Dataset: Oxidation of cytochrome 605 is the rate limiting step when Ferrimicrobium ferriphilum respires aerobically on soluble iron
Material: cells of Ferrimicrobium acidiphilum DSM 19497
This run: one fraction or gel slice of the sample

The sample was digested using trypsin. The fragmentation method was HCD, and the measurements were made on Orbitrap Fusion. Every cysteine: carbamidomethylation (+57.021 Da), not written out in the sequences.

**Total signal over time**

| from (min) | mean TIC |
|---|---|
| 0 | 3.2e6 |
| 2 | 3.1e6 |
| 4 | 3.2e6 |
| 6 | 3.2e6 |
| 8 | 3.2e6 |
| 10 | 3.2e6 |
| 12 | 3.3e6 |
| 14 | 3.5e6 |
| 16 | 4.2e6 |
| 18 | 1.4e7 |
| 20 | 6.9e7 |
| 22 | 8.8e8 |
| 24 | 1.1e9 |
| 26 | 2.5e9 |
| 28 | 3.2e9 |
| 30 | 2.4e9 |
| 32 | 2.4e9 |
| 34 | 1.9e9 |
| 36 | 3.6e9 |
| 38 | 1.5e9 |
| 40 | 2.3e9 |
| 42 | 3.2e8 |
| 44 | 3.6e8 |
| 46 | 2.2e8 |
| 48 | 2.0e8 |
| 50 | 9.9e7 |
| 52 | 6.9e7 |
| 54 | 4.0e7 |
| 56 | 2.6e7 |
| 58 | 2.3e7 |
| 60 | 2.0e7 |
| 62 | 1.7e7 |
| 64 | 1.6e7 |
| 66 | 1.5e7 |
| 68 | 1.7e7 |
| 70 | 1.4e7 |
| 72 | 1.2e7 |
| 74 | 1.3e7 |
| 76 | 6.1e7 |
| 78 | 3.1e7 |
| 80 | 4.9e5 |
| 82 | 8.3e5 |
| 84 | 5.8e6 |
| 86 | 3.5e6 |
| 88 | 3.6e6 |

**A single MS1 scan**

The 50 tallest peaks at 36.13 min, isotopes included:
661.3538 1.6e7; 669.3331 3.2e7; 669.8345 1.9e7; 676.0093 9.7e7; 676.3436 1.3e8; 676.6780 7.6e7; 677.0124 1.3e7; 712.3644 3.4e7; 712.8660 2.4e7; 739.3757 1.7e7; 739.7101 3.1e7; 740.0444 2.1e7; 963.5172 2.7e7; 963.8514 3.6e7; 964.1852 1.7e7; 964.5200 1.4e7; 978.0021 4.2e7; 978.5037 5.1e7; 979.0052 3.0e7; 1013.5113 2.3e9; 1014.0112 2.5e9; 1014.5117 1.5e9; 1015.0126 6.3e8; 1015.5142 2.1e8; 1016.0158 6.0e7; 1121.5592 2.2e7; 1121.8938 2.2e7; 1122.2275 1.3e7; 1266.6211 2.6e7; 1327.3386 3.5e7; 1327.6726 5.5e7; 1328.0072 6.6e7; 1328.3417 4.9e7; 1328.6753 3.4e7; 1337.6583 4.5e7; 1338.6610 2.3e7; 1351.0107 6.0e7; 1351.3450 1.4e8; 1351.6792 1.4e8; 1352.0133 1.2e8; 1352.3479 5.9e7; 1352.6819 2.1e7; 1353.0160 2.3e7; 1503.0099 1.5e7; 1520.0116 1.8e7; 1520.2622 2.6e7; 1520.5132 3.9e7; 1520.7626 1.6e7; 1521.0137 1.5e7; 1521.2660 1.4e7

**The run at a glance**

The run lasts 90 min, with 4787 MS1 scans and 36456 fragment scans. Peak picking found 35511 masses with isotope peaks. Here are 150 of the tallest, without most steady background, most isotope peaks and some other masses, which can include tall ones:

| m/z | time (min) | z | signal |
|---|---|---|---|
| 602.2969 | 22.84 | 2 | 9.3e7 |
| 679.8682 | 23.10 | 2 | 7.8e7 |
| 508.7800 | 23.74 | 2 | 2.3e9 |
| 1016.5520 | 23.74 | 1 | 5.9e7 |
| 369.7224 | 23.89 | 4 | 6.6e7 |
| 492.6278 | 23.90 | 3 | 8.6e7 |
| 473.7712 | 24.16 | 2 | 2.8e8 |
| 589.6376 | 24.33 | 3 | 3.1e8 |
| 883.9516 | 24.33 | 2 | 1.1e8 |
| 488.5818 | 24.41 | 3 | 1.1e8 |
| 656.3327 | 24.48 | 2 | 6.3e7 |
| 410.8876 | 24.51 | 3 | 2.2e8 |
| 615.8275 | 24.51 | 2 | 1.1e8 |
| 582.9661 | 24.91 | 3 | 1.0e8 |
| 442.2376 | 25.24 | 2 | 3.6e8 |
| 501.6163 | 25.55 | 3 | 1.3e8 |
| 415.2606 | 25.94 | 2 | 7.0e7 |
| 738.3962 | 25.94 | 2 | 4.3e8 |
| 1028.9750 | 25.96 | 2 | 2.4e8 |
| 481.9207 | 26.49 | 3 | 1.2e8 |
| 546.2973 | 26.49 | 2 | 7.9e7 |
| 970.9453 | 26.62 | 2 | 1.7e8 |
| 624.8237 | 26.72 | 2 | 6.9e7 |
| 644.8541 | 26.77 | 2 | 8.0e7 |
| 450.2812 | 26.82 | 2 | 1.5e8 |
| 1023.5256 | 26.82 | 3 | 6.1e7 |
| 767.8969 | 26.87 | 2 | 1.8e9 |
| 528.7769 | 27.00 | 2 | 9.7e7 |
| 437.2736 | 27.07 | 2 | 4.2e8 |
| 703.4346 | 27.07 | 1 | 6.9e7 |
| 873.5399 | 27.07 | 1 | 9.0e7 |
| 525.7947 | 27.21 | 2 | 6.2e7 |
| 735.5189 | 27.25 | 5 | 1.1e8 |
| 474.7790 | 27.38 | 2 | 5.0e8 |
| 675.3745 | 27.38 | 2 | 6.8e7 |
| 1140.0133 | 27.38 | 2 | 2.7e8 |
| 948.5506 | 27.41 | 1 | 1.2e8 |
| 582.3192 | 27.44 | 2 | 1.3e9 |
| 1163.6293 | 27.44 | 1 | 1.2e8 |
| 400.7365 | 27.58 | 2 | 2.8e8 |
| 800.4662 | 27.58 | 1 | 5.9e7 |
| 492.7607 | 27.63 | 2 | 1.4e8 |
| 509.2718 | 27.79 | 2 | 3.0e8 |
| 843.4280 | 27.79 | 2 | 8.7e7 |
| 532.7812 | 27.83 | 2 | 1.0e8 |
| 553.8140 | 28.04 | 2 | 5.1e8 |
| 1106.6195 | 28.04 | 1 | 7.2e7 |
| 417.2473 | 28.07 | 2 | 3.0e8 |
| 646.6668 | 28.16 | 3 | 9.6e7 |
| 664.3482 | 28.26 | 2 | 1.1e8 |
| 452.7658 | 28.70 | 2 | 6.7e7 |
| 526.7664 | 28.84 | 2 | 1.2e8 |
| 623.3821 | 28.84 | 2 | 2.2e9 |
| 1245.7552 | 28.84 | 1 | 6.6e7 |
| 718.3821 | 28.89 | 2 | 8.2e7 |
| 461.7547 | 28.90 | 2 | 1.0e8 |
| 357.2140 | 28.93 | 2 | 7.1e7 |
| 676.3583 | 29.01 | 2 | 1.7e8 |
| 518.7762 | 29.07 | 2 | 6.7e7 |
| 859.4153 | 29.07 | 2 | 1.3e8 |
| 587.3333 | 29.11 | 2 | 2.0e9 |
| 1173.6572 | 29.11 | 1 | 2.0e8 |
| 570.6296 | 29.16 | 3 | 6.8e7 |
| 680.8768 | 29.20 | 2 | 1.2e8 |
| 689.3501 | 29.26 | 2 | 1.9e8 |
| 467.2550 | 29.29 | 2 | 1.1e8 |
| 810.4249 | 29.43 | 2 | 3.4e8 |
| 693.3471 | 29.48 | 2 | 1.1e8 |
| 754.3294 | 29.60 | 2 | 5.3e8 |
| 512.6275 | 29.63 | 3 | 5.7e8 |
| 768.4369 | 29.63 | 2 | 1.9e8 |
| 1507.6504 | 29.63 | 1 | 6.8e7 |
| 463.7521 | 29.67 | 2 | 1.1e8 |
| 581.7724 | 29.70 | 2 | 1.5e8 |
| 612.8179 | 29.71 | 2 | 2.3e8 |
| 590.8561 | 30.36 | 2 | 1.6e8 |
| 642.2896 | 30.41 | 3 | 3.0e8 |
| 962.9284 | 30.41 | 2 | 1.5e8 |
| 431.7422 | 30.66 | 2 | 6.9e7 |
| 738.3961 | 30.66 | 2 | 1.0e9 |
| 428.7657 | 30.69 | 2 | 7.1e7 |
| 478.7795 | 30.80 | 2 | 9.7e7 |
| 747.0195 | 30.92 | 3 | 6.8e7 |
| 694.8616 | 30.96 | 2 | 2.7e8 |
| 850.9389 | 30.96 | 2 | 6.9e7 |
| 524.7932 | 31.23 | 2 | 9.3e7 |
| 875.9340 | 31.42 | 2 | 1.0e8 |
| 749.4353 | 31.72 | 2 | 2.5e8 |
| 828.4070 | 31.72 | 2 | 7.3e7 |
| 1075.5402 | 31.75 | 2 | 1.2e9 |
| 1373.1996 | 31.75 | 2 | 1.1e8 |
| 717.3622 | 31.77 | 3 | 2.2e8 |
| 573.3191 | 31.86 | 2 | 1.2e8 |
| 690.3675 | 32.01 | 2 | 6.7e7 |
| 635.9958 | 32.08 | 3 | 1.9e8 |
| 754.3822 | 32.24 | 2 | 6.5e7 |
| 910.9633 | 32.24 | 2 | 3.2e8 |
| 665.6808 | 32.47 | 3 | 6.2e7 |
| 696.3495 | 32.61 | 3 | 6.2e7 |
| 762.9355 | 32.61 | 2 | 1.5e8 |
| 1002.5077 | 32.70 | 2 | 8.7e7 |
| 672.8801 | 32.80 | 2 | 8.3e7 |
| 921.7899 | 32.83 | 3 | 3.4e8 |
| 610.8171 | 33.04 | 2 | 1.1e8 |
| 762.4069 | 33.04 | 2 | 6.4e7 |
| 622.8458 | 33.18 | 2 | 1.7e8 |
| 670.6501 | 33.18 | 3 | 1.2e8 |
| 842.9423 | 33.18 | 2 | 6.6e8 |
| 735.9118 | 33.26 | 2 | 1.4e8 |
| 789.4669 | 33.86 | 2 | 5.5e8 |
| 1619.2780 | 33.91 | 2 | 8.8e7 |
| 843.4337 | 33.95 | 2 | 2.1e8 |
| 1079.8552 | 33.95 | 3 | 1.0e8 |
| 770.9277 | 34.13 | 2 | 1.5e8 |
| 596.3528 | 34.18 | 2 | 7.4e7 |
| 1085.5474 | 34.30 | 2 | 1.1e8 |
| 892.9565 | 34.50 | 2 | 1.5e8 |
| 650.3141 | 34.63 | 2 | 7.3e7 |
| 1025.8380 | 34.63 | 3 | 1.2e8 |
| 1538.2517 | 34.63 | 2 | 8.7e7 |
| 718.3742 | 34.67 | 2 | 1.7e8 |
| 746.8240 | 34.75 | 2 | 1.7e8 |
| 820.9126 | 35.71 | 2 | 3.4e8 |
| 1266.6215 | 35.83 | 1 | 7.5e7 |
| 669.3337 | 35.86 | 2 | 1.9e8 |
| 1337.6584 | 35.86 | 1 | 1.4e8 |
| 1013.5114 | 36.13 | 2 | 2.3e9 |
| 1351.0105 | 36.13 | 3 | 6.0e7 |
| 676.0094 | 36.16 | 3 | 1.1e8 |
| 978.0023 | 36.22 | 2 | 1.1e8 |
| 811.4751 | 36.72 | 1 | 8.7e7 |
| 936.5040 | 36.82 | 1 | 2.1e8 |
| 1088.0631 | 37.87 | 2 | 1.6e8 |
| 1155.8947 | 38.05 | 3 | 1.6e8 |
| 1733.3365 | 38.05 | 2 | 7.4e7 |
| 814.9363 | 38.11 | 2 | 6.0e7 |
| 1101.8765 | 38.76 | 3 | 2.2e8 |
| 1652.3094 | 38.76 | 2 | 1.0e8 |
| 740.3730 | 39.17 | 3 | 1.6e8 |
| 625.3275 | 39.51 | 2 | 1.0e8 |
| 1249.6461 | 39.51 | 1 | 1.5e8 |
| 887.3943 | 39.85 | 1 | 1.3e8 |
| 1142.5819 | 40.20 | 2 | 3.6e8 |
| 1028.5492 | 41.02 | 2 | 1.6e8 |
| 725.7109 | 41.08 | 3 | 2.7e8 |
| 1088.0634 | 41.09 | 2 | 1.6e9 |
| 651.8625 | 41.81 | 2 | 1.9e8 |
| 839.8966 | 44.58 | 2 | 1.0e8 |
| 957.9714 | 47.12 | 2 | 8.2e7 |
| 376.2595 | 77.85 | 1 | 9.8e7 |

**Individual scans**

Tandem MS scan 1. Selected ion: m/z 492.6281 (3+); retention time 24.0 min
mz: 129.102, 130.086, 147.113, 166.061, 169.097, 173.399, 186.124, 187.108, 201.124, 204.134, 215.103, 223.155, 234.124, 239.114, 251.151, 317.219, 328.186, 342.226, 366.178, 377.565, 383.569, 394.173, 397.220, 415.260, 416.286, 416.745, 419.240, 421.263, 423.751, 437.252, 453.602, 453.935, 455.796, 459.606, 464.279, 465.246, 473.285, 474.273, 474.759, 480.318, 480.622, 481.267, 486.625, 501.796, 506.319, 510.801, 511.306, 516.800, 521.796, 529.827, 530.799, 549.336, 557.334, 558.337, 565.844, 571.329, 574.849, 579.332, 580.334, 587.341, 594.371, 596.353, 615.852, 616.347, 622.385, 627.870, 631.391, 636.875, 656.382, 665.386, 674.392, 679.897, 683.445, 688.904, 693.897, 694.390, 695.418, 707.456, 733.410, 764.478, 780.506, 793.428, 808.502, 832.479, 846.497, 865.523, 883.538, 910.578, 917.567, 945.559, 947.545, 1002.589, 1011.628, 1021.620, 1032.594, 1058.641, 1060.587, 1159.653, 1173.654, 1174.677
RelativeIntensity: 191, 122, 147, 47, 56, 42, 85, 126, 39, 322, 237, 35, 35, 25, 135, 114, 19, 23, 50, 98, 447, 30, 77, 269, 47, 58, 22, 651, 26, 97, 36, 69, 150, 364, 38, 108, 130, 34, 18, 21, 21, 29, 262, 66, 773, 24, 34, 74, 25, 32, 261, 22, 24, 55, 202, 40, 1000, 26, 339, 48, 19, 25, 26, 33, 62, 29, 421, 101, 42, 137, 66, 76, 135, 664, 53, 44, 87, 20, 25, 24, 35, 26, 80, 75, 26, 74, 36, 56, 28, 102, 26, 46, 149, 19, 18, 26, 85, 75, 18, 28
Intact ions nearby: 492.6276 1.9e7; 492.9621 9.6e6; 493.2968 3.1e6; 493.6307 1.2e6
Best match: VDIHTARPGIVIGK
Estimated confidence: very strong, 99%
Source protein: Small ribosomal subunit protein uS3 (rpsC, A0A0D8FWT4)
Fragment ions:
574.849: y11²⁺
506.319: y10²⁺
688.904: y13²⁺
421.263: y12³⁺
383.569: y11³⁺
631.391: y12²⁺
459.606: y13³⁺
580.334: b11²⁺
204.134: y2
486.625: precursor-H2O³⁺
530.799: b10²⁺
215.103: b2
565.844: y11-H2O²⁺
129.102: y1-H2O
455.796: y9²⁺
1011.628: y10
147.113: y1
665.386: b13²⁺
251.151: IH internal
683.445: y7
187.108: a2
130.086: y1-NH3
317.219: y3
465.246: b4
636.875: b12²⁺
437.252: a4
186.124: y2-H2O
1060.587: b10
397.220: b7²⁺
679.897: y13-H2O²⁺
1159.653: b11
622.385: y12-H2O²⁺
910.578: y9
366.178: DIH internal
416.286: y4
656.382: b13-H2O²⁺
571.329: b11-H2O²⁺
223.155: IH-CO internal
627.870: b12-H2O²⁺
793.428: b7
521.796: b10-H2O²⁺
239.114: HT internal
342.226: y7²⁺
480.318: PGIVI internal
328.186: b3
1032.594: a10

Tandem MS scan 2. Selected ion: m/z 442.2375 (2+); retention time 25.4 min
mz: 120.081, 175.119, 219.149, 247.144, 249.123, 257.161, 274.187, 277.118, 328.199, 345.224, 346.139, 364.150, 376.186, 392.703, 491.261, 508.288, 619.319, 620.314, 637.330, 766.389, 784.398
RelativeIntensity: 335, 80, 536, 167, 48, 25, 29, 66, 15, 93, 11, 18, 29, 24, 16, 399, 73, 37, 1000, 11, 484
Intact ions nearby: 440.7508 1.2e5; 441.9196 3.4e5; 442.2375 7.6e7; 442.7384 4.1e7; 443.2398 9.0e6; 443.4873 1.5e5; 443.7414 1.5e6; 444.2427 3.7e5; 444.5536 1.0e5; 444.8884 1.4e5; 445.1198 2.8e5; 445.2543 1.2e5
Best match: VFEYAVR
Estimated confidence: very strong, 99%
Source protein: Cytochrome c oxidase subunit 1 (ctaD2, A0A0D8FS82)
Fragment ions:
637.330: y5
219.149: a2
784.398: y6
508.288: y4
120.081: imm(F)
247.144: b2
345.224: y3
175.119: y1
619.319: y5-H2O
277.118: FE internal
249.123: FE-CO internal
376.186: b3
274.187: y2
257.161: y2-NH3
392.703: y6²⁺
364.150: EYA internal
491.261: y4-NH3
328.199: y3-NH3
346.139: EYA-H2O internal
766.389: y6-H2O

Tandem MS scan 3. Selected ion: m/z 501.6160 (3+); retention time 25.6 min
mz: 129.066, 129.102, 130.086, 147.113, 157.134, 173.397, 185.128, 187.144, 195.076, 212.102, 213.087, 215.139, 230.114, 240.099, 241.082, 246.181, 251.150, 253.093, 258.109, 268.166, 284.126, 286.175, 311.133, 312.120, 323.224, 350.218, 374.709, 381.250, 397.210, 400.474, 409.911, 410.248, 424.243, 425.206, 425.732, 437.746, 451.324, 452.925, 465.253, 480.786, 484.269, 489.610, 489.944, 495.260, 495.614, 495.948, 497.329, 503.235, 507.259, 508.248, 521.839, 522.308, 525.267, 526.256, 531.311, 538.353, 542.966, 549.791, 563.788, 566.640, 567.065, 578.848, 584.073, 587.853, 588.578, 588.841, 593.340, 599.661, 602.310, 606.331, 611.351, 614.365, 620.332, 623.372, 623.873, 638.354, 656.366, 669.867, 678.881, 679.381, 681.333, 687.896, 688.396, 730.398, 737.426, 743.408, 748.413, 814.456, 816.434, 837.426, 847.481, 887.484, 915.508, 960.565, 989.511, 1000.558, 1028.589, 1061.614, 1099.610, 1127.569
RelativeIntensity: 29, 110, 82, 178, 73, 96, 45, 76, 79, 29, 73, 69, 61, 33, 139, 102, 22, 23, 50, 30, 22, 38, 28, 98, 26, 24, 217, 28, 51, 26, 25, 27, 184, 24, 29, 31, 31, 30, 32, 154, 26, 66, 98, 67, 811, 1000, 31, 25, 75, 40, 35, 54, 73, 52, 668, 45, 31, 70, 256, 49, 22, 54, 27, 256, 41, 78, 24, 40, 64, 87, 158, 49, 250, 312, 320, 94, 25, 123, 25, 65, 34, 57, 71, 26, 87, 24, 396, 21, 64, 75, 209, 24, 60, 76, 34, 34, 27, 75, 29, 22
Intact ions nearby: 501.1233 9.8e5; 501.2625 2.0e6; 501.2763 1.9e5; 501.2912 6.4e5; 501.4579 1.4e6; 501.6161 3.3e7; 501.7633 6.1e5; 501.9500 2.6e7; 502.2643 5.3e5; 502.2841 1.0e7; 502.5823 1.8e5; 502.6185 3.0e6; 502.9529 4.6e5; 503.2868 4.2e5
Best match: QEALTLVHDHLVK
Estimated confidence: very strong, 99%
Source protein: Putative ABC transporter-binding protein (FEAC_27220, A0A0D8FQH5)
Fragment ions:
495.948: precursor-H2O³⁺+i
495.614: precursor-H2O³⁺
531.311: y9²⁺
748.413: y6
623.873: y11²⁺+i
623.372: y11²⁺
587.853: y10²⁺
563.788: b10-H2O²⁺
620.332: b11-H2O²⁺
374.709: y6²⁺
847.481: y7
424.243: y7²⁺
147.113: y1
611.351: y5
480.786: y8²⁺
241.082: b2-NH3
669.867: b12-H2O²⁺
129.102: y1-H2O
246.181: y2
312.120: b3-NH3
638.354: b6-H2O
737.426: b7-H2O
130.086: y1-NH3
187.144: LT-CO internal
960.565: y8
1061.614: y9
157.134: AL-CO internal
525.267: b5-H2O
688.396: y12²⁺+i
215.139: LT internal
495.260: b9-H2O²⁺
679.381: y12-NH3²⁺
230.114: a2
687.896: y12²⁺
522.308: y9-H2O²⁺
578.848: y10-H2O²⁺
526.256: b5-NH3
258.109: b2
614.365: y11-H2O²⁺
185.128: AL internal
286.175: ALT internal
989.511: b9-H2O
240.099: b2-H2O
437.746: b8-H2O²⁺
268.166: ALT-H2O internal
311.133: b3-H2O
730.398: y6-H2O
678.881: y12-H2O²⁺
656.366: b6
503.235: HDHL internal
350.218: LVH internal
425.206: b4-NH3
593.340: y5-H2O
253.093: HD internal
251.150: HL internal

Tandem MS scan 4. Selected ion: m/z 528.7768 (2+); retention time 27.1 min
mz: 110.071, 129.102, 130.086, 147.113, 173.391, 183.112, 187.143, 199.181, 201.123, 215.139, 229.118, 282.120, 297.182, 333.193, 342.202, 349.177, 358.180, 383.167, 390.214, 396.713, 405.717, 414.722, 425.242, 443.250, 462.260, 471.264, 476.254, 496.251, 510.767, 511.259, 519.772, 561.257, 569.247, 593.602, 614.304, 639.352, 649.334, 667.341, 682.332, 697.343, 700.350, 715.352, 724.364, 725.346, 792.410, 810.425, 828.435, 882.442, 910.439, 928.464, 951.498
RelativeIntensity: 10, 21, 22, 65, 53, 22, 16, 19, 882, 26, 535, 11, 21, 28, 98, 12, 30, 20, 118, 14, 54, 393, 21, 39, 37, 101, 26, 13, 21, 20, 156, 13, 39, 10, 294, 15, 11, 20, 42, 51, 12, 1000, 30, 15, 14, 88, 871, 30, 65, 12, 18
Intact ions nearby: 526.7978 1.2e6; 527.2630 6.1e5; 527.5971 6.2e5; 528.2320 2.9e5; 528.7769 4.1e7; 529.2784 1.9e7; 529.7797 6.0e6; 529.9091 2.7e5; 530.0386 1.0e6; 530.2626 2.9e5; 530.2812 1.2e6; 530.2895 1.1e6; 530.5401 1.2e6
Best match: N[Deamidated]LLTSHGWK
Estimated confidence: very strong, 99%
Source protein: Bacterial extracellular solute-binding protein (FEAC_09250, A0A0D8FVB3)
Fragment ions:
715.352: y6
201.123: a2
828.435: y7
229.118: b2
414.722: y7²⁺
614.304: y5
519.772: precursor-H2O²⁺
390.214: y3
471.264: y8²⁺
342.202: b3
810.425: y7-H2O
910.439: b8
147.113: y1
405.717: y7-H2O²⁺
697.343: y6-H2O
443.250: b4
462.260: y8-H2O²⁺
358.180: y6²⁺
724.364: b7
882.442: a8
333.193: y2
215.139: LT internal
130.086: y1-NH3
425.242: b4-H2O
129.102: y1-H2O
667.341: b6
383.167: TSHG internal
187.143: LT-CO internal
349.177: y6-H2O²⁺
649.334: b6-H2O
282.120: SHG internal
110.071: imm(H)

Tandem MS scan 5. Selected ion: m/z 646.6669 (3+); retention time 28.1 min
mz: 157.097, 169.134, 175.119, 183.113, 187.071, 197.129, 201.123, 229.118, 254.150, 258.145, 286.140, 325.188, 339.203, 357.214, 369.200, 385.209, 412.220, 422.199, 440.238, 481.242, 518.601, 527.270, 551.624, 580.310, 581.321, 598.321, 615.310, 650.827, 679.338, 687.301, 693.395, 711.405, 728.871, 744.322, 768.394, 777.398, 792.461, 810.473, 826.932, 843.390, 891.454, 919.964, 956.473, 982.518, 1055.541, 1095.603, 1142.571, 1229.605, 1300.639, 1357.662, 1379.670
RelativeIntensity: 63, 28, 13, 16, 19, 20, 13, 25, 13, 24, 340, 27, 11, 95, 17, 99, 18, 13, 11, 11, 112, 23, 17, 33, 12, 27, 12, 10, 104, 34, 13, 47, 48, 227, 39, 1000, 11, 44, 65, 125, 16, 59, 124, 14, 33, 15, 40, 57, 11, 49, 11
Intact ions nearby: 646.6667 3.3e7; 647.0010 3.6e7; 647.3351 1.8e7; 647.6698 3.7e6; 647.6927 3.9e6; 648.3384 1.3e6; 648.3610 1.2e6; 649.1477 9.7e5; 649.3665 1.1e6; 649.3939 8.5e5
Best match: VGEVPVGASSVLVGCSAGHR
Estimated confidence: very strong, 99%
Source protein: Molybdopterin synthase catalytic subunit 1 (moaE1, A0A0D8FUN6)
Fragment ions:
777.398: y16²⁺
286.140: b3
744.322: y7
843.390: y8
956.473: y9
679.338: y14²⁺
385.209: b4
357.214: a4
826.932: y17²⁺
157.097: b2
919.964: y19²⁺
1229.605: y12
1357.662: y14
728.871: y15²⁺
1142.571: y11
768.394: y16-H2O²⁺
687.301: y6
1055.541: y10
169.134: VP-CO internal
325.188: PVGA internal
229.118: EV internal
258.145: a3
527.270: y5
197.129: VP internal
187.071: GE internal
412.220: PVGAS internal
369.200: y3
551.624: y17³⁺
891.454: y18²⁺
1095.603: b12
982.518: b11
254.150: PVG internal
201.123: EV-CO internal
175.119: y1
422.199: y8²⁺
615.310: y12²⁺
1300.639: y13
440.238: y4
650.827: y13²⁺

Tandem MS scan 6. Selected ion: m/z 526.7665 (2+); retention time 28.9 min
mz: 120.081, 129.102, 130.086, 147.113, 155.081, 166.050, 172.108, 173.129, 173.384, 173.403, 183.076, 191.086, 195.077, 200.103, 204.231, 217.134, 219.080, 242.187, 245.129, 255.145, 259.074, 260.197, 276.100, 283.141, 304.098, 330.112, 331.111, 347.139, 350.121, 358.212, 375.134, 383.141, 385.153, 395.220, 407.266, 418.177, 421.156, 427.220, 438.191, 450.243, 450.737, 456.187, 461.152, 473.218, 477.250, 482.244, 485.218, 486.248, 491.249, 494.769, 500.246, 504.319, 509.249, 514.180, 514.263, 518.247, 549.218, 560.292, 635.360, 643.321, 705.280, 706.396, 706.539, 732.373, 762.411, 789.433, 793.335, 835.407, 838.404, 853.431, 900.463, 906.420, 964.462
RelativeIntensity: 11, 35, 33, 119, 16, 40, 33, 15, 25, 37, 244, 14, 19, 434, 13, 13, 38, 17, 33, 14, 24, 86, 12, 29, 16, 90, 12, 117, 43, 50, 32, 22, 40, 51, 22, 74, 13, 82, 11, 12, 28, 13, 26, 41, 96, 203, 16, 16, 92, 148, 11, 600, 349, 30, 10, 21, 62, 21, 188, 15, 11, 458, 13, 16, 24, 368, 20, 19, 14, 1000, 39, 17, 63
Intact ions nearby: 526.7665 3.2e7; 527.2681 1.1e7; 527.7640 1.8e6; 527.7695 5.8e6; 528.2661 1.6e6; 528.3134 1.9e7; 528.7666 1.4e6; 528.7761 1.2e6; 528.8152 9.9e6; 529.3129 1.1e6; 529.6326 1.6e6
Best match: AQM[Oxidation]AMPFLK
Estimated confidence: very strong, 99%
Source protein: Uncharacterized protein (FEAC_18960, A0A0D8FVY4)
Fragment ions:
853.431: y7
504.319: y4
706.396: y6
200.103: b2
789.433: y7-CH4SO
183.076: b2-NH3
635.360: y5
494.769: precursor-CH4SO²⁺
147.113: y1
347.139: b3
491.249: y8²⁺
330.112: b3-NH3
260.197: y2
427.220: y7²⁺
418.177: b4
964.462: y8-NH3
549.218: b5
395.220: y7-CH4SO²⁺
358.212: PFL internal
350.121: M[Oxidation]AM internal
219.080: M[Oxidation]A internal
129.102: y1-H2O
245.129: PF internal
130.086: y1-NH3
172.108: a2
283.141: b3-CH4SO
407.266: y3
793.335: b7
242.187: y2-H2O
906.420: b8
485.218: b5-CH4SO
191.086: M[Oxidation]A-CO internal
217.134: PF-CO internal
276.100: QM[Oxidation] internal
120.081: imm(F)

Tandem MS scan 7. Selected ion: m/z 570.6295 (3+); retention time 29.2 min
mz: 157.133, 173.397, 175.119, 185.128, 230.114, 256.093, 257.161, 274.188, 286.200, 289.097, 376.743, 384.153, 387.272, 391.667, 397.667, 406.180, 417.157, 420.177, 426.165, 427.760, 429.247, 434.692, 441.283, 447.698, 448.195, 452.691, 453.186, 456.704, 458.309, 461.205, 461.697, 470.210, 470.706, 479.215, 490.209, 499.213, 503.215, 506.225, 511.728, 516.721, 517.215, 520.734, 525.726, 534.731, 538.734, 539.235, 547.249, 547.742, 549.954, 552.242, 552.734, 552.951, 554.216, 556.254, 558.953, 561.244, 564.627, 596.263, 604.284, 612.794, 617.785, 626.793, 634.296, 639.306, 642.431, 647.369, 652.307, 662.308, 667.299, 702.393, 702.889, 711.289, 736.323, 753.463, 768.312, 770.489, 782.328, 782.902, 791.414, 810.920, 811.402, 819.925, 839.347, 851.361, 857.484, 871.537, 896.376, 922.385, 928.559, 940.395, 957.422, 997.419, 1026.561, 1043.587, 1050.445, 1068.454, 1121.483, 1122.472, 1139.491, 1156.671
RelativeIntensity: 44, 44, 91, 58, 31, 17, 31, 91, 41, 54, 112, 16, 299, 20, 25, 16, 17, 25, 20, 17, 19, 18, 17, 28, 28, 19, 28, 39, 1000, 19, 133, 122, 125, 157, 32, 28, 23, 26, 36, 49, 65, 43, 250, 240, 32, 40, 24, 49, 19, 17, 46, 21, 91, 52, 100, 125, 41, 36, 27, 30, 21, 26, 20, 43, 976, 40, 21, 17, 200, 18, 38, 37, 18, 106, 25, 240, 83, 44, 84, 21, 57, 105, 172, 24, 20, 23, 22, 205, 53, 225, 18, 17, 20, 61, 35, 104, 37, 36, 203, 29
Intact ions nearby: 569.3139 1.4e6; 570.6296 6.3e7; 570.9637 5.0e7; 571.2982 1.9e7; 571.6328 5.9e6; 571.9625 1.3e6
Best match: AGCQHLN[Deamidated]GTQALALVR
Estimated confidence: very strong, 99%
Source protein: Putative transcriptional regulator YvhJ (yvhJ, A0A0D8FXJ1)
Fragment ions:
458.309: y4
642.431: y6
387.272: y3
525.726: b10-H2O²⁺
770.489: y7
534.731: b10²⁺
940.395: b9
922.385: b9-H2O
1139.491: b11
667.299: b6
839.347: b8
461.697: b9-H2O²⁺
470.706: b9²⁺
561.244: b11-H2O²⁺
753.463: y7-NH3
819.925: y15²⁺
1068.454: b10
175.119: y1
554.216: b5
274.188: y2
791.414: y14²⁺
782.328: b7
1043.587: y10
185.128: AL internal
289.097: b3
928.559: y9
157.133: AL-CO internal
782.902: y14-NH3²⁺
639.306: a6
286.200: y5²⁺
564.627: precursor-H2O³⁺
647.369: y12²⁺
702.889: y13-NH3²⁺
1121.483: b11-H2O
1122.472: b11-NH3
1050.445: b10-H2O
257.161: y2-NH3
230.114: TQ internal
1156.671: y11
626.793: b12²⁺
420.177: b8²⁺
871.537: y8
810.920: y15-H2O²⁺
617.785: b12-H2O²⁺
391.667: b7²⁺
1026.561: y10-NH3
702.393: y13-H2O²⁺
662.308: b13²⁺
417.157: b4
427.760: y8-NH3²⁺
441.283: y4-NH3

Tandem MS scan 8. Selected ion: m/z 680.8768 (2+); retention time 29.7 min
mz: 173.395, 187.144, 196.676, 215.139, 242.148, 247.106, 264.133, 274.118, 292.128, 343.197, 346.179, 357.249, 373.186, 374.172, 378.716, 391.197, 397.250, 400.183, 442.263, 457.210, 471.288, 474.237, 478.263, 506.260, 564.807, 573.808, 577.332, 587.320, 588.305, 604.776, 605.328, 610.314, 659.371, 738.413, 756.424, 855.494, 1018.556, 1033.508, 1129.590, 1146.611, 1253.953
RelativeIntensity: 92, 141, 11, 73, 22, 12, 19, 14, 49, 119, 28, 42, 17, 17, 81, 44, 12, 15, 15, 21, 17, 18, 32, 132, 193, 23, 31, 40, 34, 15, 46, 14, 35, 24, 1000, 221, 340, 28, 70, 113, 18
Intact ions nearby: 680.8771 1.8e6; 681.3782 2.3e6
Best match: TLQYVPSTNPLK
Estimated confidence: very strong, 99%
Source protein: Protein translocase subunit SecD (secD, A0A0D8FXC6)
Fragment ions:
756.424: y7
1018.556: y9
855.494: y8
564.807: y10-H2O²⁺
187.144: a2
506.260: b4
343.197: b3
1146.611: y10
378.716: y7²⁺
215.139: b2
1129.590: y10-NH3
292.128: QY internal
605.328: b5
391.197: QYV internal
357.249: y3
587.320: b5-H2O
659.371: y6
588.305: b5-NH3
478.263: a4
577.332: a5
738.413: y7-H2O
573.808: y10²⁺
242.148: LQ internal
264.133: QY-CO internal
471.288: y4
400.183: PSTN internal

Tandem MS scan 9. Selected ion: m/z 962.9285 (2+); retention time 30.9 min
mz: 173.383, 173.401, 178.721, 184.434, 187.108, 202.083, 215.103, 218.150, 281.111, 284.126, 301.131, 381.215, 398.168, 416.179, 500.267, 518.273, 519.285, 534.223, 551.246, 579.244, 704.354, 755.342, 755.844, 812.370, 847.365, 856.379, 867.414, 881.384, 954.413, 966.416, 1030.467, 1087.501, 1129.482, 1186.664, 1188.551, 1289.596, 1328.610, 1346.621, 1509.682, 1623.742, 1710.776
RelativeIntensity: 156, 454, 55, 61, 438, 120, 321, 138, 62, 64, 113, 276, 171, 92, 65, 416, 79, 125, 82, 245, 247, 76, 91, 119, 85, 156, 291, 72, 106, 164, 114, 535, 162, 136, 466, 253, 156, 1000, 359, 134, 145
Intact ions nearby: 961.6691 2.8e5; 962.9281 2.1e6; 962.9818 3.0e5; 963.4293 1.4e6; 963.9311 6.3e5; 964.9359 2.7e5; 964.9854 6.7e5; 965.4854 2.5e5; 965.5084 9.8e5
Best match: DVSNYGTTGYYWHYAK
Estimated confidence: very strong, 99%
Source protein: Heme-binding protein A (hbpA, A0A0D8FTQ9)
Fragment ions:
1346.621: y11
1087.501: y8
1188.551: y9
187.108: a2
518.273: y4
1509.682: y12
215.103: b2
867.414: y6
381.215: y3
1289.596: y10
704.354: y5
579.244: b5
398.168: b4-H2O
1328.610: y11-H2O
1710.776: y14
218.150: y2
1623.742: y13
202.083: SN internal
812.370: y13²⁺
1030.467: y7
301.131: HY internal
954.413: precursor-NH3²⁺
416.179: b4
755.844: y12²⁺+i
847.365: y14-NH3²⁺
551.246: a5
755.342: y12²⁺
284.126: b3-H2O

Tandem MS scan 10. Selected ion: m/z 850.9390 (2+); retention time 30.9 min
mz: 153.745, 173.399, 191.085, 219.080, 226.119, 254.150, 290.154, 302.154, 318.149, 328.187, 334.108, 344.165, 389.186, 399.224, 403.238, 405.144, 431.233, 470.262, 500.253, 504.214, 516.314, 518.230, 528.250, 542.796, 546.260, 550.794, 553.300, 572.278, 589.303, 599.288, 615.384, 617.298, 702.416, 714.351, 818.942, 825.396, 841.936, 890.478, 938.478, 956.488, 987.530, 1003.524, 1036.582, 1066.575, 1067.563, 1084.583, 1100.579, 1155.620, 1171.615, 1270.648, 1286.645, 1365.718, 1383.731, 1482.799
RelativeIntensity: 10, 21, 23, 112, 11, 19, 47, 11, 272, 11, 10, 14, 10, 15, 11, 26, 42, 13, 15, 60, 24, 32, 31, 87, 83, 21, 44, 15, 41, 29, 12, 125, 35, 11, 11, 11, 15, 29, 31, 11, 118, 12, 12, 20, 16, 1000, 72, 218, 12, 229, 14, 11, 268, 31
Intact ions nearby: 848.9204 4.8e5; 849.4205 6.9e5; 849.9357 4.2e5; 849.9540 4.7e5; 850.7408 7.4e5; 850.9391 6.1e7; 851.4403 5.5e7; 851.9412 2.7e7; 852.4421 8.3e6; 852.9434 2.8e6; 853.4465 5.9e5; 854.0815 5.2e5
Best match: M[Oxidation]AVLDAPPGMSVQQIK
Estimated confidence: very strong, 99%
Source protein: Phage tail sheath protein (FEAC_28460, A0A0D8FR14)
Fragment ions:
1084.583: y10
318.149: b3
1383.731: y13
1270.648: y12
1155.620: y11
617.298: b6
987.530: y9
219.080: b2
542.796: y10²⁺
546.260: b5
290.154: a3
553.300: b6-CH4SO
431.233: b4
589.303: a6
702.416: y6
1482.799: y14
528.250: b5-H2O
890.478: y8
599.288: b6-H2O
516.314: y4
191.085: a2
1066.575: y10-H2O
254.150: b3-CH4SO
1067.563: y10-NH3
399.224: AVLD internal
841.936: precursor-H2O²⁺
615.384: y5
328.187: VLD internal
818.942: precursor-CH4SO²⁺
1365.718: y13-H2O
714.351: b7
403.238: a4

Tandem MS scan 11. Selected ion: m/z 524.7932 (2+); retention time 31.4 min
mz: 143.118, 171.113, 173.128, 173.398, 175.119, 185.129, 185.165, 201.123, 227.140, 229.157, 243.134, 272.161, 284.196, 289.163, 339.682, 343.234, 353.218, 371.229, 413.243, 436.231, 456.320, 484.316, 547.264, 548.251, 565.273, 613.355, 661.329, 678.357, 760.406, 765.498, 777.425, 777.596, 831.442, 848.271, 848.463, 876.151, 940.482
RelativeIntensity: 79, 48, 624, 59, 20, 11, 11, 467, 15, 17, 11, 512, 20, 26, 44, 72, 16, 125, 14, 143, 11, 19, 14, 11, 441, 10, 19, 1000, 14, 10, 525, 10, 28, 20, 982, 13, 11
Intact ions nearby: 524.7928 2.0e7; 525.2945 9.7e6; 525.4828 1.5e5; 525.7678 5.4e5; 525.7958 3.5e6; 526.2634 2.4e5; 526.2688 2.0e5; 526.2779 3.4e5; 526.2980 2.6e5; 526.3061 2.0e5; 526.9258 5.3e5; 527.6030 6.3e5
Best match: SLAVIEFNR
Estimated confidence: very strong, 99%
Source protein: Small ribosomal subunit protein uS4 (rpsD, A0A0D8FYR5)
Fragment ions:
678.357: y5
848.463: y7
173.128: a2
777.425: y6
272.161: b3
201.123: b2
565.273: y4
436.231: y3
371.229: b4
143.118: AV-CO internal
343.234: a4
171.113: AV internal
339.682: y5²⁺
831.442: y7-NH3
289.163: y2
175.119: y1
284.196: LAV internal
484.316: b5
661.329: y5-NH3
353.218: b4-H2O
760.406: y6-NH3
413.243: AVIE internal
547.264: y4-H2O
456.320: a5
185.129: LA internal
548.251: y4-NH3
243.134: IE internal
613.355: b6

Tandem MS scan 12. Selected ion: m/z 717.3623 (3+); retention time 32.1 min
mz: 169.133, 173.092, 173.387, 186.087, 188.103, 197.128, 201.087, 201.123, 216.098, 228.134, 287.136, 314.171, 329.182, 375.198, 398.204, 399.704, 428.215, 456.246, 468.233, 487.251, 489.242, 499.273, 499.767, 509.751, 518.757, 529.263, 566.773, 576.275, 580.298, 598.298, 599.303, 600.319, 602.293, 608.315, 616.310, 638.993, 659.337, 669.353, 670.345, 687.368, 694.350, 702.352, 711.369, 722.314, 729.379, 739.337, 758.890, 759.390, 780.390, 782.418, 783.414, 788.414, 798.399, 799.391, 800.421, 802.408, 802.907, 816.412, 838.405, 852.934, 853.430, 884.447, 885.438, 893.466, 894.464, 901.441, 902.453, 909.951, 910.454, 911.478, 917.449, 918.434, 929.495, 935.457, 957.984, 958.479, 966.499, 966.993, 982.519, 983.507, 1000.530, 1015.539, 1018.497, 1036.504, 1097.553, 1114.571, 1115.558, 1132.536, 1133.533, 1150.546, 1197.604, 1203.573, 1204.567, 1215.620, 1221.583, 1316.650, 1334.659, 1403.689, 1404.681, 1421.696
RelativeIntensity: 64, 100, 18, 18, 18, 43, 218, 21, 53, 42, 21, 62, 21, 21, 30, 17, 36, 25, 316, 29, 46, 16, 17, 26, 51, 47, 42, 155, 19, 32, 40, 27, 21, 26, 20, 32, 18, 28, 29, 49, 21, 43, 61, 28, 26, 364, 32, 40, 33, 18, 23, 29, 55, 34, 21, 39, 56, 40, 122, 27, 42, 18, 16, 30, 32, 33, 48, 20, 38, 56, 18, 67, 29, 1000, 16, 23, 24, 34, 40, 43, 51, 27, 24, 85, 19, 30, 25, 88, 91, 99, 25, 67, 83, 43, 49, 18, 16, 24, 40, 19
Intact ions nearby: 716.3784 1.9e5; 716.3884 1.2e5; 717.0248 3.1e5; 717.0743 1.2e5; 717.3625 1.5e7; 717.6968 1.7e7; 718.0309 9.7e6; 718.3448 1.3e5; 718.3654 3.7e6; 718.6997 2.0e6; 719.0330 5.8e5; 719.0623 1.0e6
Best match: AELNTSLSLANTPVYSNNNK
Estimated confidence: very strong, 99%
Source protein: Periplasmic oligopeptide-binding protein (oppA, A0A0D8FXN5)
Fragment ions:
935.457: y8
739.337: y6
468.233: y8²⁺
201.087: b2
576.275: y5
838.405: y7
173.092: a2
1150.546: y10
1133.533: y10-NH3
1132.536: y10-H2O
1036.504: y9
1204.567: y11-NH3
918.434: y8-NH3
1203.573: y11-H2O
169.133: PV-CO internal
314.171: b3
911.478: b9-H2O
802.907: y15-NH3²⁺
798.399: b8-H2O
216.098: NT internal
518.757: y9²⁺
1000.530: b10
1221.583: y11
529.263: b5
489.242: y4
983.507: b10-NH3
1215.620: b12
197.128: PV internal
702.352: y13-H2O²⁺
228.134: LN internal
853.430: y16-NH3²⁺
566.773: y10-H2O²⁺
816.412: b8
982.519: b10-H2O
1404.681: y13-NH3
759.390: y14-NH3²⁺
802.408: y15-H2O²⁺
910.454: y17-H2O²⁺+i
428.215: b4
966.993: y18-NH3²⁺
799.391: b8-NH3
758.890: y14-H2O²⁺
1114.571: b11
788.414: a8
929.495: b9
722.314: y6-NH3
852.934: y16-H2O²⁺
729.379: b7
509.751: y9-H2O²⁺
1197.604: b12-H2O
1018.497: y9-H2O
966.499: y18-H2O²⁺
1403.689: y13-H2O
375.198: y3
201.123: SL internal
329.182: LNT internal
287.136: ANT internal
602.293: y11-H2O²⁺
909.951: y17-H2O²⁺
1097.553: b11-NH3
1421.696: y13
188.103: y3²⁺
186.087: AN internal
917.449: y8-H2O
1316.650: y12-H2O
1334.659: y12

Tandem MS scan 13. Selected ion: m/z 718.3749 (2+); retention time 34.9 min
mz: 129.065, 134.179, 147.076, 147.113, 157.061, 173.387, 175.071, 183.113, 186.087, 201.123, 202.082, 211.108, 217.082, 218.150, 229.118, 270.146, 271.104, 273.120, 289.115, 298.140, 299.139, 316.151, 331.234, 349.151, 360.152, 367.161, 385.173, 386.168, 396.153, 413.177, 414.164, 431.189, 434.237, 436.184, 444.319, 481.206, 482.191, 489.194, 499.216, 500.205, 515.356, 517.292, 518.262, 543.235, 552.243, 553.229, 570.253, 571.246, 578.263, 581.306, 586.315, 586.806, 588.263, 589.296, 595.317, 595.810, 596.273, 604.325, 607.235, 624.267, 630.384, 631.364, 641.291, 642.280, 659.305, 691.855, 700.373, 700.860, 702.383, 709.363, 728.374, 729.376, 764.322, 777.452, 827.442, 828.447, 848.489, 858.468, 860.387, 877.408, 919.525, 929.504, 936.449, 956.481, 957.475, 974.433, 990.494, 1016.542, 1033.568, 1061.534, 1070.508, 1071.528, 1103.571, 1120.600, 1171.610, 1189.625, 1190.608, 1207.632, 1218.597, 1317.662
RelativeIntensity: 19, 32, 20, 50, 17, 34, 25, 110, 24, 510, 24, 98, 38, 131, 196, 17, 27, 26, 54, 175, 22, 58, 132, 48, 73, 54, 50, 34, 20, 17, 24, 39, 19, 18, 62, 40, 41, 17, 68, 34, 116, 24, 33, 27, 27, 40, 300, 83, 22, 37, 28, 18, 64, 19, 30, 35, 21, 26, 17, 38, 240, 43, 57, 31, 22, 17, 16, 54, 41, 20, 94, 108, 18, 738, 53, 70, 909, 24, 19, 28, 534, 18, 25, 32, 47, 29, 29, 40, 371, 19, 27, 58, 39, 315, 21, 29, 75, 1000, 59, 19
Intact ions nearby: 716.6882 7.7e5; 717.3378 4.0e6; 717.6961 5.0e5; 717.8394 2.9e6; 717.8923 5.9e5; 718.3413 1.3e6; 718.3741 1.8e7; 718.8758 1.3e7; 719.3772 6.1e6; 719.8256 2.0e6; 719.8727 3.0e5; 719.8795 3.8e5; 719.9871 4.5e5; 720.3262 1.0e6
Best match: EVSSNAAFDALLAK
Estimated confidence: very strong, 99%
Source protein: Foldase protein PrsA (prsA, A0A0D8FUV8)
Fragment ions:
1207.632: y12
848.489: y8
777.452: y7
919.525: y9
201.123: a2
1033.568: y10
1120.600: y11
570.253: b6-H2O
630.384: y6
229.118: b2
298.140: b3-H2O
331.234: y3
218.150: y2
515.356: y5
211.108: b2-H2O
1190.608: y12-NH3
360.152: SSNA internal
499.216: b5-H2O
588.263: b6
444.319: y4
1218.597: b12
316.151: b3
641.291: b7-H2O
289.115: SSN internal
147.113: y1
385.173: b4-H2O
1016.542: y10-NH3
1103.571: y11-NH3
595.810: y12-NH3²⁺
500.205: b5-NH3
642.280: b7-NH3
595.317: y12-H2O²⁺
1189.625: y12-H2O
271.104: SSN-H2O internal
273.120: SNA internal
604.325: y12²⁺
175.071: SS internal
202.082: SN internal
517.292: y10²⁺
186.087: NA internal
659.305: b7
147.076: SS-CO internal
157.061: SS-H2O internal

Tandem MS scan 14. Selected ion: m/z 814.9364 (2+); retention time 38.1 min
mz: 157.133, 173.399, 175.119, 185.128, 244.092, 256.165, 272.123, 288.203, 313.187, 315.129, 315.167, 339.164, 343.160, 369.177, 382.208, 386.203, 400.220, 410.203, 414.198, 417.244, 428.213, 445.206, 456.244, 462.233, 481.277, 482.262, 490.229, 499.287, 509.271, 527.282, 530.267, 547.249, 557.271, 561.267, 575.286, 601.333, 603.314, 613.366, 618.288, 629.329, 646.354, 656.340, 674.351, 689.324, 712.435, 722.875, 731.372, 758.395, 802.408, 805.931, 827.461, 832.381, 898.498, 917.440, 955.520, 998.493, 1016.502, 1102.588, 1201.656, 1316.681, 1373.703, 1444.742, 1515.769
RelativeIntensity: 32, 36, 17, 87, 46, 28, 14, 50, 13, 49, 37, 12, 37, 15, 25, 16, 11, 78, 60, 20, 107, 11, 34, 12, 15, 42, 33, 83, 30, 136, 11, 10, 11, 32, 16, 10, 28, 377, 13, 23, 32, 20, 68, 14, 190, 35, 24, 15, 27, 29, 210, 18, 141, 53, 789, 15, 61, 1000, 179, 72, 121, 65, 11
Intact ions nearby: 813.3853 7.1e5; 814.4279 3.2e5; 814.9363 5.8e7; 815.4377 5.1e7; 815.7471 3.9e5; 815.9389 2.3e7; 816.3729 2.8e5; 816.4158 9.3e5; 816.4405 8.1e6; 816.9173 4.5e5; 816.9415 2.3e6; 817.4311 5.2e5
Best match: LAAGDVFGADVPVELR
Estimated confidence: very strong, 99%
Source protein: Malate dehydrogenase (mdh, A0A0D8FV66)
Fragment ions:
1102.588: y10
955.520: y9
613.366: y5
827.461: y7
712.435: y6
1201.656: y11
898.498: y8
527.282: b6
1373.703: y13
428.213: b5
185.128: b2
499.287: y4-NH3
410.203: b5-H2O
1316.681: y12
674.351: b7
1444.742: y14
1016.502: b11
917.440: b10
288.203: y2
315.129: AAGD internal
244.092: AGD internal
343.160: AGDV internal
722.875: y14²⁺
157.133: a2
646.354: a7
509.271: b6-H2O
805.931: precursor-H2O²⁺
256.165: b3
802.408: b9
731.372: b8
656.340: b7-H2O
417.244: y3
175.119: y1
998.493: b11-H2O
758.395: y15²⁺
272.123: GDV internal
313.187: b4
1515.769: y15
400.220: y3-NH3
601.333: y11²⁺

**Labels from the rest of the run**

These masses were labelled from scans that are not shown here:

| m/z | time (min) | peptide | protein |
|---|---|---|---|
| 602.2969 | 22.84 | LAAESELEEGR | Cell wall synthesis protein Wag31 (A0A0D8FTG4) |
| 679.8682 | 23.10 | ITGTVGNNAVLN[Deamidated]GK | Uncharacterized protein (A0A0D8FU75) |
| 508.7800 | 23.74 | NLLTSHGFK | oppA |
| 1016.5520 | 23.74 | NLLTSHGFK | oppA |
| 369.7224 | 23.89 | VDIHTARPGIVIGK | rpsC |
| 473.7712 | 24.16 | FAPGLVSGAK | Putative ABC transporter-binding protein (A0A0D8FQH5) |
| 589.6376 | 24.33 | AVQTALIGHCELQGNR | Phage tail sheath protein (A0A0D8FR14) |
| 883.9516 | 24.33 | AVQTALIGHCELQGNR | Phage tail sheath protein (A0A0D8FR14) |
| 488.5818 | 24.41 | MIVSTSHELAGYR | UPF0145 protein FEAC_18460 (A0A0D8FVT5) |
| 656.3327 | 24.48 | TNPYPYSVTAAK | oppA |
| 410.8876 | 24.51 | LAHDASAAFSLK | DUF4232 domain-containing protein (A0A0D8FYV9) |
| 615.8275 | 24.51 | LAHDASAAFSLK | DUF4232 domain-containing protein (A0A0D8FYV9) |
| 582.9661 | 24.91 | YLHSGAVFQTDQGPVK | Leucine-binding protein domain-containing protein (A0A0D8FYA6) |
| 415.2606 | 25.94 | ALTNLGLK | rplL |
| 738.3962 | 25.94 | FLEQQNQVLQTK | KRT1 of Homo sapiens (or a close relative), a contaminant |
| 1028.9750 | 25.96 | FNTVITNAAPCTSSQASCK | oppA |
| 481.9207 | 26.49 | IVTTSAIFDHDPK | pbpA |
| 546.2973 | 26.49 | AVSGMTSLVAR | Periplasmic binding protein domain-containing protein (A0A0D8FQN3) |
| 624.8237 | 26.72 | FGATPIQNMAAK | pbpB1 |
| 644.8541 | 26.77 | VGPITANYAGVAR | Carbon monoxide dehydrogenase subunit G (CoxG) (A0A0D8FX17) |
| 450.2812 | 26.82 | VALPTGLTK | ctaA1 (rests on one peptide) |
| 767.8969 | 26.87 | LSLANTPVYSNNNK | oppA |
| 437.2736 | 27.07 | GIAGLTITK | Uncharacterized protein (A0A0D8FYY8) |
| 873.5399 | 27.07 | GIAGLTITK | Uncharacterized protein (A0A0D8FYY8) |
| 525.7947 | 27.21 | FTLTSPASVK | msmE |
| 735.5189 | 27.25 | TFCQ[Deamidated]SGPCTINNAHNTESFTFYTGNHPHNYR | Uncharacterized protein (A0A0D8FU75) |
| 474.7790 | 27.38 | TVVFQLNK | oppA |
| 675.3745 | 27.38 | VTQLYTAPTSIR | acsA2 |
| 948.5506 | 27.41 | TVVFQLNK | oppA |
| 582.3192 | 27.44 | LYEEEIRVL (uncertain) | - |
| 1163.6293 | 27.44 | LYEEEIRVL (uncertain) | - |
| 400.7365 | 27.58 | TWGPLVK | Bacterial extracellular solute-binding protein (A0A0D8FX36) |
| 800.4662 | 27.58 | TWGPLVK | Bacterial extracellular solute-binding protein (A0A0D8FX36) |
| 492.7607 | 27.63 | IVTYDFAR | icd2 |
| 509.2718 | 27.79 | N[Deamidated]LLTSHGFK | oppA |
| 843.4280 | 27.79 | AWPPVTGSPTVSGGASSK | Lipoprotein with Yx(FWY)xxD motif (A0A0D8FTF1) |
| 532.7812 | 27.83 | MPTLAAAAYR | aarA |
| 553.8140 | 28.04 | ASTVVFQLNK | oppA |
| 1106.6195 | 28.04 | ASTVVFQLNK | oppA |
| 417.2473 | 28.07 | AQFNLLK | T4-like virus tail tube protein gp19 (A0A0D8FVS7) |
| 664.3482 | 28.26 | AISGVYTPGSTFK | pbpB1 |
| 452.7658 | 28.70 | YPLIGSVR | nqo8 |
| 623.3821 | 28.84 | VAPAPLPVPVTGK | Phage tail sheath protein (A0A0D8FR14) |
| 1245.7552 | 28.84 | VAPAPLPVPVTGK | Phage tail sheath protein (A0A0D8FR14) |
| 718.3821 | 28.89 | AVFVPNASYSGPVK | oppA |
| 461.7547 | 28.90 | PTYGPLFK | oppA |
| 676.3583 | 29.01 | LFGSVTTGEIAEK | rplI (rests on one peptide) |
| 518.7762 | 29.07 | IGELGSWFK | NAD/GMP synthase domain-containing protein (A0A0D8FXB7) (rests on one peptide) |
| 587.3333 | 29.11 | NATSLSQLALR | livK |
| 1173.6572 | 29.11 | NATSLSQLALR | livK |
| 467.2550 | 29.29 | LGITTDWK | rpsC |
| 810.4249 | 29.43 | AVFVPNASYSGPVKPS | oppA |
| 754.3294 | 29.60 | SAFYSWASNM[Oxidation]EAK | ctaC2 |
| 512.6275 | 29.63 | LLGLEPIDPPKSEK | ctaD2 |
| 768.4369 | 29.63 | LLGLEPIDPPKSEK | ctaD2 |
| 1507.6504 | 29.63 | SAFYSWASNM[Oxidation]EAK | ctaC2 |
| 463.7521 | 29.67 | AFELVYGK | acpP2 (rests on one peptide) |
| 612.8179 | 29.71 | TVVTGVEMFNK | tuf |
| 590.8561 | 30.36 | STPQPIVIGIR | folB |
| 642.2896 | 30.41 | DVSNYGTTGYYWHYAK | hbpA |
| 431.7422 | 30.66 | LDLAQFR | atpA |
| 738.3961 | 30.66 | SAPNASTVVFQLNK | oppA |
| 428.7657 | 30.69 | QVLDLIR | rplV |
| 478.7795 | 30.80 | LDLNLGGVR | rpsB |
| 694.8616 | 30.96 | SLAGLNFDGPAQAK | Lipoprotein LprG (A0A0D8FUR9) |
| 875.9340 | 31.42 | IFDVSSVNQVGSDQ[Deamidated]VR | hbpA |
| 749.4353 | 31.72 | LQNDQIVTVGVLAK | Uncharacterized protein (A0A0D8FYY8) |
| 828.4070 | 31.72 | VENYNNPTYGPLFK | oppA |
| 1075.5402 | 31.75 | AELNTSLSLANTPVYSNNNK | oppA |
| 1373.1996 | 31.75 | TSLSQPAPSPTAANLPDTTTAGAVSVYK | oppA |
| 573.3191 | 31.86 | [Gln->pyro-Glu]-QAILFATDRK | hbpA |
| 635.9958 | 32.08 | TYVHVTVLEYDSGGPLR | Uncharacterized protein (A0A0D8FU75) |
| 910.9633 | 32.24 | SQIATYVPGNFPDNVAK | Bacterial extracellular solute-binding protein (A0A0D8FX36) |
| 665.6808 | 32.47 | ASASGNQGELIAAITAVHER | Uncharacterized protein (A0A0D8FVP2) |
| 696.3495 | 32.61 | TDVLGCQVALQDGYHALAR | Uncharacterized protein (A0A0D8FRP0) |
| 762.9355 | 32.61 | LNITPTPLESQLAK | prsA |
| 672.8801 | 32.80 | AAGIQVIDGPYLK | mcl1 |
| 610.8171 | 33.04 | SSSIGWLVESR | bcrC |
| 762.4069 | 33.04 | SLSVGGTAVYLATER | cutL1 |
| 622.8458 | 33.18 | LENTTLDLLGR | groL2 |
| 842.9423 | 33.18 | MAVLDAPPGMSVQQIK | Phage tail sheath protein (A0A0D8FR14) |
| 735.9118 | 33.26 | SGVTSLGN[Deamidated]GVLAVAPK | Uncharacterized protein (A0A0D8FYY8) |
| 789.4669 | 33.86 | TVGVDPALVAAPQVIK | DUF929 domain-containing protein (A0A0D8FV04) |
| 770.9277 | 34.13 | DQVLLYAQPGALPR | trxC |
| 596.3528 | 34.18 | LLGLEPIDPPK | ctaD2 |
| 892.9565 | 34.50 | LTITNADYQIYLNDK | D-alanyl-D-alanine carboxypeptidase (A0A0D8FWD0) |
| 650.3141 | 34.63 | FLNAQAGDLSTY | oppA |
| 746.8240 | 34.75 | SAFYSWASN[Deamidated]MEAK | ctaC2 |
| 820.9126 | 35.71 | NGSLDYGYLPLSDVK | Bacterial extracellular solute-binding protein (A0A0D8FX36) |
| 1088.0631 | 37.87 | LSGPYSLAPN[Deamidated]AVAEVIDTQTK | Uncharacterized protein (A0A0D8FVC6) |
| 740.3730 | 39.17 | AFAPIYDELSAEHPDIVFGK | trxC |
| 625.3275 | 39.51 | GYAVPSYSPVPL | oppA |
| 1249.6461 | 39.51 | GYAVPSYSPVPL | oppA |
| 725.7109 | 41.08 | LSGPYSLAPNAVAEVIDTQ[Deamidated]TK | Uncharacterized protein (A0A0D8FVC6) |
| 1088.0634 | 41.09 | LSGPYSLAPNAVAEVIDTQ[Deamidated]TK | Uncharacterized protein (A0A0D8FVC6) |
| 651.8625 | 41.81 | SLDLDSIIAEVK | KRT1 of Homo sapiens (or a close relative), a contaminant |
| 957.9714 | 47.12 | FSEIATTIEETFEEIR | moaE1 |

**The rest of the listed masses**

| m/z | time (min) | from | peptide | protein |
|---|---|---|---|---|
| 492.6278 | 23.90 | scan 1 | VDIHTARPGIVIGK | rpsC |
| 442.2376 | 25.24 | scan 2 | VFEYAVR | ctaD2 |
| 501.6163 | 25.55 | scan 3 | QEALTLVHDHLVK | Putative ABC transporter-binding protein (A0A0D8FQH5) |
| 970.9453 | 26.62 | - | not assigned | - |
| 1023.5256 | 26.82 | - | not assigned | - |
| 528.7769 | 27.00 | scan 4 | N[Deamidated]LLTSHGWK | Bacterial extracellular solute-binding protein (A0A0D8FVB3) |
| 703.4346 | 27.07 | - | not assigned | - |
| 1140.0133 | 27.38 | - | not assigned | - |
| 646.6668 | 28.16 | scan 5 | VGEVPVGASSVLVGCSAGHR | moaE1 |
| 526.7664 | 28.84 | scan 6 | AQM[Oxidation]AMPFLK | Uncharacterized protein (A0A0D8FVY4) |
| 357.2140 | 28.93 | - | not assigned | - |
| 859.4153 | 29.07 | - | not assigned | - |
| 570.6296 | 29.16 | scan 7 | AGCQHLN[Deamidated]GTQALALVR | yvhJ |
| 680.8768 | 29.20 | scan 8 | TLQYVPSTNPLK | secD |
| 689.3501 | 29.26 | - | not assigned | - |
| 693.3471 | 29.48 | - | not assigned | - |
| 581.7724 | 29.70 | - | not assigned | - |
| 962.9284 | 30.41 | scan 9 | DVSNYGTTGYYWHYAK | hbpA |
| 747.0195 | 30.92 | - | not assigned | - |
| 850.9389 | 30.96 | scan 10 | M[Oxidation]AVLDAPPGMSVQQIK | Phage tail sheath protein (A0A0D8FR14) |
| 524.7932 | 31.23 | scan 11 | SLAVIEFNR | rpsD |
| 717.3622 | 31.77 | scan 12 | AELNTSLSLANTPVYSNNNK | oppA |
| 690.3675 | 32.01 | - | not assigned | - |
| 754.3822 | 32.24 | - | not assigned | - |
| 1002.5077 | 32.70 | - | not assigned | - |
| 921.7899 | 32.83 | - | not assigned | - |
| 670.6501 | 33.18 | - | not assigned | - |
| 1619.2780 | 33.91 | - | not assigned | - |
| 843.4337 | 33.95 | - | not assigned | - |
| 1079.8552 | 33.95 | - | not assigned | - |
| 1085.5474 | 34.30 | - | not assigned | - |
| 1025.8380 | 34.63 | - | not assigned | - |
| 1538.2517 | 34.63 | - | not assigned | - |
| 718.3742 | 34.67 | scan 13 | EVSSNAAFDALLAK | prsA |
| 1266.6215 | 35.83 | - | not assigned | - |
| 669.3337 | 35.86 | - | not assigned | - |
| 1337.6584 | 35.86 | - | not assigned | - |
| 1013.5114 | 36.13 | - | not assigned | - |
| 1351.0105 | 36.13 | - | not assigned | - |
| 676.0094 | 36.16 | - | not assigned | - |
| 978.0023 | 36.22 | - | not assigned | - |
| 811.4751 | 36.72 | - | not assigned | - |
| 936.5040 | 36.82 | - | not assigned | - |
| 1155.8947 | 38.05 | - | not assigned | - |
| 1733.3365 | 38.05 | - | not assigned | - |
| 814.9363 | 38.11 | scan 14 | LAAGDVFGADVPVELR | mdh |
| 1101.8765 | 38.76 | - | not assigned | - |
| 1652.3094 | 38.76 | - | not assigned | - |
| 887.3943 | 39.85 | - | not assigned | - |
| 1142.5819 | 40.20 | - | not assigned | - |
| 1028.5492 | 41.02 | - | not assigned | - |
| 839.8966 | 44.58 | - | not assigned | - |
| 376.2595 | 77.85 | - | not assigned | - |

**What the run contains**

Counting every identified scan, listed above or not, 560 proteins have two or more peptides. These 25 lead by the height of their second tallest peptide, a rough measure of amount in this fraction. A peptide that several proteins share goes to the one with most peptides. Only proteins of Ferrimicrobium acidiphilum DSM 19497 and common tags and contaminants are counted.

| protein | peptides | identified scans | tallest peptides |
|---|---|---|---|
| Periplasmic oligopeptide-binding protein (oppA, A0A0D8FXN5) | 90 | 1023 | 2.3e9 1.8e9 1.4e9 |
| Phage tail sheath protein (FEAC_28460, A0A0D8FR14) | 28 | 517 | 2.2e9 6.6e8 3.4e8 |
| Cytochrome c oxidase subunit 1 (ctaD2, A0A0D8FS82) | 11 | 146 | 5.7e8 3.6e8 7.4e7 |
| Bacterial extracellular solute-binding protein (FEAC_02050, A0A0D8FX36) | 19 | 166 | 3.4e8 3.2e8 2.8e8 |
| Uncharacterized protein (FEAC_00890, A0A0D8FYY8) | 5 | 52 | 4.2e8 2.5e8 1.4e8 |
| Keratin, type II cytoskeletal 1 (KRT1, P04264, Homo sapiens), a common contaminant | 13 | 108 | 4.3e8 1.9e8 5.8e7 |
| Chaperonin GroEL (groL2, A0A0D8FWT3) | 23 | 155 | 1.8e8 1.7e8 5.4e7 |
| Thioredoxin (trxC, A0A0D8FYM1) | 6 | 55 | 1.6e8 1.5e8 1.6e6 |
| Foldase protein PrsA (prsA, A0A0D8FUV8) | 12 | 51 | 1.7e8 1.5e8 1.3e7 |
| Putative ABC transporter-binding protein (FEAC_27220, A0A0D8FQH5) | 23 | 113 | 2.8e8 1.3e8 2.8e7 |
| Heme-binding protein A (hbpA, A0A0D8FTQ9) | 26 | 150 | 3.0e8 1.2e8 1.0e8 |
| Uncharacterized protein (FEAC_24950, A0A0D8FU75) | 13 | 675 | 1.9e8 1.1e8 7.8e7 |
| Small ribosomal subunit protein uS3 (rpsC, A0A0D8FWT4) | 7 | 48 | 1.1e8 8.6e7 2.8e7 |
| Molybdopterin synthase catalytic subunit 1 (moaE1, A0A0D8FUN6) | 4 | 147 | 9.6e7 8.2e7 8.7e6 |
| Penicillin-binding protein PbpB (pbpB1, A0A0D8FXR8) | 9 | 73 | 1.1e8 6.9e7 1.9e7 |
| Lipoprotein (FEAC_17750, A0A0D8FT10) | 14 | 51 | 5.6e7 5.3e7 8.9e6 |
| Malyl-CoA lyase (mcl1, A0A0D8FWP4) | 8 | 53 | 8.3e7 5.2e7 1.8e6 |
| Carbon monoxide dehydrogenase large chain (cutL1, A0A0D8FW69) | 11 | 60 | 6.4e7 4.9e7 2.4e7 |
| Leucine-binding protein domain-containing protein (FEAC_09740, A0A0D8FYA6) | 6 | 42 | 1.0e8 4.9e7 1.2e7 |
| Bacterial extracellular solute-binding protein (FEAC_09250, A0A0D8FVB3) | 12 | 67 | 9.7e7 4.6e7 1.0e7 |
| DUF929 domain-containing protein (FEAC_12650, A0A0D8FV04) | 6 | 62 | 5.5e8 4.4e7 2.5e6 |
| Chaperonin GroEL (groEL2, A0A0D8FX83) | 19 | 88 | 5.3e7 4.0e7 8.9e6 |
| Leucine-specific-binding protein (livK, A0A0D8FQH3) | 27 | 196 | 2.0e9 3.8e7 3.0e7 |
| Polyribonucleotide nucleotidyltransferase (pnp, A0A0D8FYI0) | 15 | 82 | 4.5e7 3.6e7 3.3e7 |
| Acetate--CoA ligase (acsA2, A0A0D8FRT3) | 12 | 44 | 6.8e7 3.4e7 2.5e7 |